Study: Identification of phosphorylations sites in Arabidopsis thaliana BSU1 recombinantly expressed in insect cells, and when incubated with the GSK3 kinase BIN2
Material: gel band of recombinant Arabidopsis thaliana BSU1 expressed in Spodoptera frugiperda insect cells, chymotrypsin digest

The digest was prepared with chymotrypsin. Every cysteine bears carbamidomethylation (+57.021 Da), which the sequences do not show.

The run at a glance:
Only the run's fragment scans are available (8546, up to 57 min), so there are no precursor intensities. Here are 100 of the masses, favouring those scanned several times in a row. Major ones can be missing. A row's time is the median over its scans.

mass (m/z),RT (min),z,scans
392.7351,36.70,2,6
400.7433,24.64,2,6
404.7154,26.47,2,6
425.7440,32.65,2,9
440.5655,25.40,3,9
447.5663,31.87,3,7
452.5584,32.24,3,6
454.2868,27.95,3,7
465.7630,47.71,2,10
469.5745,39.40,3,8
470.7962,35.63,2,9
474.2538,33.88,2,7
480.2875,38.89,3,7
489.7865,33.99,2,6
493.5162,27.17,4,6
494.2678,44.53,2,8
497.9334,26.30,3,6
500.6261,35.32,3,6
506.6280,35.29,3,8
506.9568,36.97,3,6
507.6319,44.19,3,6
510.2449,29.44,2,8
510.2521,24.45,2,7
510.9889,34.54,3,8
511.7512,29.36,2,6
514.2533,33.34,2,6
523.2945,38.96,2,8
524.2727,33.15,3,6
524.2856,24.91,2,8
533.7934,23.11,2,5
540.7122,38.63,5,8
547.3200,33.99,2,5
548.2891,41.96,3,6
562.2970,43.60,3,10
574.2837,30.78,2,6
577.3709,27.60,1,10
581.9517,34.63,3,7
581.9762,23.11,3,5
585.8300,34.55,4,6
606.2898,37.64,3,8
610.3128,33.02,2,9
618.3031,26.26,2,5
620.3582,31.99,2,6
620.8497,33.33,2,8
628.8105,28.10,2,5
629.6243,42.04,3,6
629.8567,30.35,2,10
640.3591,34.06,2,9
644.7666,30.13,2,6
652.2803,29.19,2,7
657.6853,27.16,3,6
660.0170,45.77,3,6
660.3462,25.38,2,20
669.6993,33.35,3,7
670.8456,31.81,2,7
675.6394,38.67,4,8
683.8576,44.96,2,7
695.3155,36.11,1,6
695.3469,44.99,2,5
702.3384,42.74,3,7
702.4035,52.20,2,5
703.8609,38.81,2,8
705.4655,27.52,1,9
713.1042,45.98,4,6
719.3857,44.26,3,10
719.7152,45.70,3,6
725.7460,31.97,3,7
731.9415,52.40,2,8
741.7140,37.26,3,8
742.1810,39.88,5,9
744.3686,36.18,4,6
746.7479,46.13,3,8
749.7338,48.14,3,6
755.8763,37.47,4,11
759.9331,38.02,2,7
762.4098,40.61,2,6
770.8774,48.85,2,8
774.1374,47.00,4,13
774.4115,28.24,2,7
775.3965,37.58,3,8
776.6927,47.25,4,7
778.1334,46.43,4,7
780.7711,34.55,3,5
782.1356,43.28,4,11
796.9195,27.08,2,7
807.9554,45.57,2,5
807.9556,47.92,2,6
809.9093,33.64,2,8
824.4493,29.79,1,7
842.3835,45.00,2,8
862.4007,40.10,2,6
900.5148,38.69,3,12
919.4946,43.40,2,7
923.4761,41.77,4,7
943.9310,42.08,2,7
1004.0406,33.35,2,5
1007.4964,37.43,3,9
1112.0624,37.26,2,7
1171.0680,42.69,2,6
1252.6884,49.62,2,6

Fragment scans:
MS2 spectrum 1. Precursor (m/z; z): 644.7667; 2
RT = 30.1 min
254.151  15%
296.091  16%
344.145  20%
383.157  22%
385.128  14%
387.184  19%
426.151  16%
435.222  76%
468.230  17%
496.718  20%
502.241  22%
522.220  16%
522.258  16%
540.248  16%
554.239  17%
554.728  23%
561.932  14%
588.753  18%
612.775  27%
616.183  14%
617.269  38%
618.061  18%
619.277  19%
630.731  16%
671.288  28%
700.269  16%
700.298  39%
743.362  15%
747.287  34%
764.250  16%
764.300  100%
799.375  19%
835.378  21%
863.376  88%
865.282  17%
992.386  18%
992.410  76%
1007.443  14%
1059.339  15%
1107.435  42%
Matched peaks: y3 426.151, b4 502.241, b5 617.269, b6 764.300, b7 863.376, b8 992.410, b8²⁺ 496.718, b9 1107.435, b6-NH3 747.287, b7-CH4SO 799.375, a7 835.378, internal VED 344.145
Best hit: KNMQDM[Oxidation]VEDY - confident, 99%

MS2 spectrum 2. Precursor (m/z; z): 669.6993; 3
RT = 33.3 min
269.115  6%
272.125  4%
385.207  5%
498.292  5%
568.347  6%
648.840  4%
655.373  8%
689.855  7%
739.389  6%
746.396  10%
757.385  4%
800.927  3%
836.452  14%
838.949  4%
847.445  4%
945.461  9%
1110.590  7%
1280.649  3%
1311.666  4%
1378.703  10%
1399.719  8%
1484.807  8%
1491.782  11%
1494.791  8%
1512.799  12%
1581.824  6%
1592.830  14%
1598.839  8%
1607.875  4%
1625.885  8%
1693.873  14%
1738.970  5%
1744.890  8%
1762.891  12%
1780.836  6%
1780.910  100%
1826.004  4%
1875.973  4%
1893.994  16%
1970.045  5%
Matched peaks: y2 269.115, y7 836.452, y13 1378.703, y13²⁺ 689.855, y14 1491.782, y14²⁺ 746.396, y15 1592.830, y16 1693.873, y16²⁺ 847.445, y17 1780.910, y18 1893.994, b16 1625.885, b17 1738.970, b18 1826.004, y17-H2O 1762.891, y18-H2O 1875.973, b5-H2O 498.292, b16-H2O 1607.875, internal PKQTI 568.347, internal PKQTIS 655.373
Best hit: IISTTIGGKNGEPKQTISY - confident, 99%

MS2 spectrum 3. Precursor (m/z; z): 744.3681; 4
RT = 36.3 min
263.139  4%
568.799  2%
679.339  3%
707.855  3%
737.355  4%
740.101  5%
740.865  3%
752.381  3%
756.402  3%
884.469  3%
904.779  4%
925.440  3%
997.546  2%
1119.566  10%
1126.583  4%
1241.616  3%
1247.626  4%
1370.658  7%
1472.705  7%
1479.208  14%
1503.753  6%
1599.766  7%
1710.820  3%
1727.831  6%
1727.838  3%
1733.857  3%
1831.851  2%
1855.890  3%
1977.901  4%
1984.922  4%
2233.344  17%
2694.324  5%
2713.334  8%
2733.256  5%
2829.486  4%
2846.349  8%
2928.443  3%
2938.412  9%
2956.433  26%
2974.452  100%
Matched peaks: y2 263.139, y6 756.402, y7 884.469, y8 997.546, y9 1126.583, y10 1241.616, y11 1370.658, y13 1599.766, y14 1727.831, y15 1855.890, y16 1984.922, y22 2733.256, y23 2846.349, b9 1119.566, b10 1247.626, b12 1503.753, b12²⁺ 752.381, b14 1733.857, b16 1977.901, b22³⁺ 904.779, y14-NH3 1710.820, b11-H2O²⁺ 679.339, b15-NH3 1831.851, b22-H2O 2694.324, precursor-NH3⁴⁺ 740.101, precursor 2974.452
Best hit: KIEKFQSEEQQQTEDELQDKIHPF - confident, 99%

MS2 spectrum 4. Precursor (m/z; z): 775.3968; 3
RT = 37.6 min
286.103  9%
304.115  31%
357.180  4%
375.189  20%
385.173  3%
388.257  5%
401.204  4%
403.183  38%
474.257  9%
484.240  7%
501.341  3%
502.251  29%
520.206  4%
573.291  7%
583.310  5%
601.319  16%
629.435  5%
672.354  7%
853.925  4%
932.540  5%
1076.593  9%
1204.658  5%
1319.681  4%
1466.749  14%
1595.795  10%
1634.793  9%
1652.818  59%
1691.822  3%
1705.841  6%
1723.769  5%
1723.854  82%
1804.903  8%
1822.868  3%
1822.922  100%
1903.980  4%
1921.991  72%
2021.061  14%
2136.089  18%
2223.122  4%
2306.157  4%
Matched peaks: y3 388.257, y4 501.341, y5 629.435, y8 932.540, y10 1076.593, y11 1204.658, y12 1319.681, y13 1466.749, y14 1595.795, y15 1652.818, y16 1723.854, y17 1822.922, y18 1921.991, y19 2021.061, y20 2136.089, y21 2223.122, b3 304.115, b4 403.183, b5 502.251, b6 601.319, b7 672.354, y15-H2O 1634.793, y16-H2O 1705.841, y16-NH3²⁺ 853.925, y17-H2O 1804.903, y18-H2O 1903.980, b3-H2O 286.103, b4-H2O 385.173, b5-H2O 484.240, b6-H2O 583.310, a4 375.189, a5 474.257, internal VAGE 357.180, internal SDVV 401.204, internal EFDQ 520.206
Best hit: TSDVVVAGEFDQGSSSEKIQKL - confident, 99%

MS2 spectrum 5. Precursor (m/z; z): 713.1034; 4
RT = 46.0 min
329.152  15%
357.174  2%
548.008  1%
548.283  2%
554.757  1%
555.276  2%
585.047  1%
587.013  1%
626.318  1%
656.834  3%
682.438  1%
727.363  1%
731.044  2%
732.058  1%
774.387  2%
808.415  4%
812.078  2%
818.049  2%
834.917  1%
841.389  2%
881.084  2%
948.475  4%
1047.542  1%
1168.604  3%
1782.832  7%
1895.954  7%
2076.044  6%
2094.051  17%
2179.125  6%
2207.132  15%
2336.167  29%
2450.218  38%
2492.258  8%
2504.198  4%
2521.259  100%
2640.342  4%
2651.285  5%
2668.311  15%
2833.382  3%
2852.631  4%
Matched peaks: y2 329.152, b15²⁺ 834.917, b16 1782.832, b17 1895.954, b17²⁺ 948.475, b19 2094.051, b19²⁺ 1047.542, b20 2207.132, b21 2336.167, b21²⁺ 1168.604, b22 2450.218, b23 2521.259, b24 2668.311, b7-H2O 727.363, b19-H2O 2076.044, b23-NH3 2504.198, b24-NH3 2651.285, a24 2640.342, internal PTIEN 555.276, internal PTIENA 626.318
Best hit: RSTSEIAMDRLAEAHNLPTIENAFY - probable, 90%

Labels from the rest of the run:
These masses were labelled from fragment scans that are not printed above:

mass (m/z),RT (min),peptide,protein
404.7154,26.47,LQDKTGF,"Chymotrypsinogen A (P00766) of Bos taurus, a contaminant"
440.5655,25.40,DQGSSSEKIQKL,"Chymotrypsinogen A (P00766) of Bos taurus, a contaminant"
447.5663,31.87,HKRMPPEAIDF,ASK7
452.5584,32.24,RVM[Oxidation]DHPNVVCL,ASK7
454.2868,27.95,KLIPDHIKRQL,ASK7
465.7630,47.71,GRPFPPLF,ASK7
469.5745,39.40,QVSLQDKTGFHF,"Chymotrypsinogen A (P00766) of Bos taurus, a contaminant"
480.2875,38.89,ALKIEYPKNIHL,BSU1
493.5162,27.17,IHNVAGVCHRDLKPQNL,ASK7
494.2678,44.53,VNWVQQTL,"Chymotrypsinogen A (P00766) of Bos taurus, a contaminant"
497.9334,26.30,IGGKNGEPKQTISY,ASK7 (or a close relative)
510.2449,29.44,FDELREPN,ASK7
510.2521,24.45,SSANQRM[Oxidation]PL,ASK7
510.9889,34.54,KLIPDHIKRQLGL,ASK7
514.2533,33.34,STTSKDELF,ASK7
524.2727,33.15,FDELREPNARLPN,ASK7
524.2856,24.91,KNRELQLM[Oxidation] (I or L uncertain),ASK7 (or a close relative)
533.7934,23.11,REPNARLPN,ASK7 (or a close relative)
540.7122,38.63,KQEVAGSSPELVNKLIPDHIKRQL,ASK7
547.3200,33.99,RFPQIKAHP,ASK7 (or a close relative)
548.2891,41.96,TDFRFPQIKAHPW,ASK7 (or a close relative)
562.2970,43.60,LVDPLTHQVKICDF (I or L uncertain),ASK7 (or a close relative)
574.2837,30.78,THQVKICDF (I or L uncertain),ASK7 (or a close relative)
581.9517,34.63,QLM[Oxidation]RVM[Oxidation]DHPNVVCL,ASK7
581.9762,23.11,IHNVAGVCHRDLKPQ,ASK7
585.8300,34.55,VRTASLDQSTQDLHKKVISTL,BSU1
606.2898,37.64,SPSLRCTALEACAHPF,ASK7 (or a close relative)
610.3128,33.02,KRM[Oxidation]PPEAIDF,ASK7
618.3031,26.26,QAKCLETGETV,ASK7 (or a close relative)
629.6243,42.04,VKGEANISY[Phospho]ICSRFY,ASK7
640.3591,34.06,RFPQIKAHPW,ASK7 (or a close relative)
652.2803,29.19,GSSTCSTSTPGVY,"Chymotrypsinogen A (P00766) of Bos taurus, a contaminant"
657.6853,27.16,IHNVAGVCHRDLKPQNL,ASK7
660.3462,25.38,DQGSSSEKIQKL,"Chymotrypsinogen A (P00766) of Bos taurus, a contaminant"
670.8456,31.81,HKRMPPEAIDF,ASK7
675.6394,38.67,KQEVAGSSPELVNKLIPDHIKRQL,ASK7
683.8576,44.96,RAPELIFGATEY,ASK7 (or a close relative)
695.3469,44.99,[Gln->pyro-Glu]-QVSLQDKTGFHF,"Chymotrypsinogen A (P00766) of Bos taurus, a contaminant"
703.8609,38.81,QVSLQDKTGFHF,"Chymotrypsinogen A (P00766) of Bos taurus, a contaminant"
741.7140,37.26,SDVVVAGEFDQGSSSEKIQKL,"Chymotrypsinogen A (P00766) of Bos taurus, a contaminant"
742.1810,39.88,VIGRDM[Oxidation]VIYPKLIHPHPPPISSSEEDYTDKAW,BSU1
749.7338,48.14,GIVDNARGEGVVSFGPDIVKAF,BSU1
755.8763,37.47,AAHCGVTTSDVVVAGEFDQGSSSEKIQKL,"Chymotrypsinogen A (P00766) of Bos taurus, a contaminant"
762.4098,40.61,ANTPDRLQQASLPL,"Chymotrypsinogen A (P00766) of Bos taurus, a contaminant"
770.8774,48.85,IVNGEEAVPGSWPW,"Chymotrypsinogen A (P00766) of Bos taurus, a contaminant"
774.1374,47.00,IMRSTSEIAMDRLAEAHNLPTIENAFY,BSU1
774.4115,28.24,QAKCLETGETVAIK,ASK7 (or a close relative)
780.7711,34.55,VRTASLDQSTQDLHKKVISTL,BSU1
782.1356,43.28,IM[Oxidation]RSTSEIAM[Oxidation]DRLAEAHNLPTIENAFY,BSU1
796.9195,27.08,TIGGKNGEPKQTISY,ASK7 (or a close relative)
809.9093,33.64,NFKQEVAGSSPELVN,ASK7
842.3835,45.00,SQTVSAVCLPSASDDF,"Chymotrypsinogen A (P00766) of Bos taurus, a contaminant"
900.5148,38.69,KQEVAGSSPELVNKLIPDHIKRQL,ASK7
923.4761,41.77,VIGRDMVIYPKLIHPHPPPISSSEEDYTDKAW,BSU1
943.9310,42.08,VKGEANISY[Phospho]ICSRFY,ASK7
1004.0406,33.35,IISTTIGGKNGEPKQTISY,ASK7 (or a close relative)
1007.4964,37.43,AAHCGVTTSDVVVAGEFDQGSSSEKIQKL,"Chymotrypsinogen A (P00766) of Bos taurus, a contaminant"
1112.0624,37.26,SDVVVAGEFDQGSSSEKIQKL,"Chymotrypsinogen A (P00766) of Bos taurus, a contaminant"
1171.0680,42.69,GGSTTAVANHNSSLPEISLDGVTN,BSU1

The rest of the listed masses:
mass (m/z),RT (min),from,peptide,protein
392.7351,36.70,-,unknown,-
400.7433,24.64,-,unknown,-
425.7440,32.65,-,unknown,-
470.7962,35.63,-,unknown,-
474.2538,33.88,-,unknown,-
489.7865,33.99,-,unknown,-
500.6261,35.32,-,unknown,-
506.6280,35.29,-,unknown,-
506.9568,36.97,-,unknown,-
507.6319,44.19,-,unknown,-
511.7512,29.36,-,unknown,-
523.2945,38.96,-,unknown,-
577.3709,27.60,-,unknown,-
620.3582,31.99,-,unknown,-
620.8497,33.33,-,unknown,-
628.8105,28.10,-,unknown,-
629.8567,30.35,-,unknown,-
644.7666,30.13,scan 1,KNMQDM[Oxidation]VEDY,"KRT1 of Homo sapiens (or a close relative), a contaminant"
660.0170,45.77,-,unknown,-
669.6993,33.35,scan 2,IISTTIGGKNGEPKQTISY,ASK7 (or a close relative)
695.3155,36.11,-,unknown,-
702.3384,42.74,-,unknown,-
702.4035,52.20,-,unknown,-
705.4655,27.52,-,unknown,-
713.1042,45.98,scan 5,RSTSEIAMDRLAEAHNLPTIENAFY,BSU1
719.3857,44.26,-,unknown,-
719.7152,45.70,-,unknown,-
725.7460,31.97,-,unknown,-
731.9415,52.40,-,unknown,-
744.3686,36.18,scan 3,KIEKFQSEEQQQTEDELQDKIHPF,"CSN2 of Bos taurus, a contaminant"
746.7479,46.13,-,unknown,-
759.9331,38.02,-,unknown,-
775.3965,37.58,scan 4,TSDVVVAGEFDQGSSSEKIQKL,"Chymotrypsinogen A (P00766) of Bos taurus, a contaminant"
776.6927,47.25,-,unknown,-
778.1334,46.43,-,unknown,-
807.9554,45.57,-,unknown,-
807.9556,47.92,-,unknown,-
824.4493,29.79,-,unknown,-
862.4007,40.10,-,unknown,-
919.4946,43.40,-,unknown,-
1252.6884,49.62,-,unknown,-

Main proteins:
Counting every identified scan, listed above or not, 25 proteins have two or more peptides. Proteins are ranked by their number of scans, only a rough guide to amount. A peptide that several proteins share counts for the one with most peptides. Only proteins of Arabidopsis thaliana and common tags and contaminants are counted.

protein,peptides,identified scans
"Shaggy-related protein kinase eta (ASK7, Q39011)",278,1181
"Serine/threonine-protein phosphatase BSU1 (BSU1, Q9LR78)",220,748
"Chymotrypsinogen A (P00766, Bos taurus), a common contaminant",130,623
"Keratin, type II cytoskeletal 1 (KRT1, P04264, Homo sapiens), a common contaminant",106,206
"Keratin, type I cytoskeletal 9 (KRT9, P35527, Homo sapiens), a common contaminant",77,176
"Keratin, type I cytoskeletal 10 (KRT10, P13645, Homo sapiens), a common contaminant",61,136
"Beta-casein (CSN2, P02666, Bos taurus), a common contaminant",15,56
"Keratin, type II cytoskeletal 2 epidermal (KRT2, P35908, Homo sapiens), a common contaminant",25,47
"Keratin, type I cytoskeletal 14 (KRT14, P02533, Homo sapiens), a common contaminant",21,37
"Dermcidin (DCD, P81605, Homo sapiens), a common contaminant",15,29
"Keratin, type II cytoskeletal 6B (KRT6B, P04259, Homo sapiens), a common contaminant",12,21
"Hornerin (HRNR, Q86YZ3, Homo sapiens), a common contaminant",9,17
"Desmoglein-1 (DSG1, Q02413, Homo sapiens), a common contaminant",10,14
"Keratin, type II cytoskeletal 5 (KRT5, P13647, Homo sapiens), a common contaminant",6,11
"Serine protease 1 (PRSS1, P00760, Bos taurus), a common contaminant",5,9
"Alpha-S2-casein (CSN1S2, P02663, Bos taurus), a common contaminant",6,8
"Keratin, type II cytoskeletal 6A (KRT6A, P02538, Homo sapiens), a common contaminant",4,6
"Alpha-S1-casein (CSN1S1, P02662, Bos taurus), a common contaminant",4,6
"Filaggrin-2 (FLG2, Q5D862, Homo sapiens), a common contaminant",3,4
"Kappa-casein (CSN3, P02668, Bos taurus), a common contaminant",3,3
"Chaperonin 60 subunit beta 1, chloroplastic (CPN60B1, P21240) (or a close relative)",2,3
"Chymotrypsinogen B (P00767, Bos taurus), a common contaminant",2,3
"hypothetical protein (AT9943_LOCUS15162, A0A7G2EYL9)",2,3
"Shaggy-related protein kinase epsilon (ASK5, Q8VZD5)",2,2
"Keratin, type I cytoskeletal 16 (KRT16, P08779, Homo sapiens), a common contaminant",2,2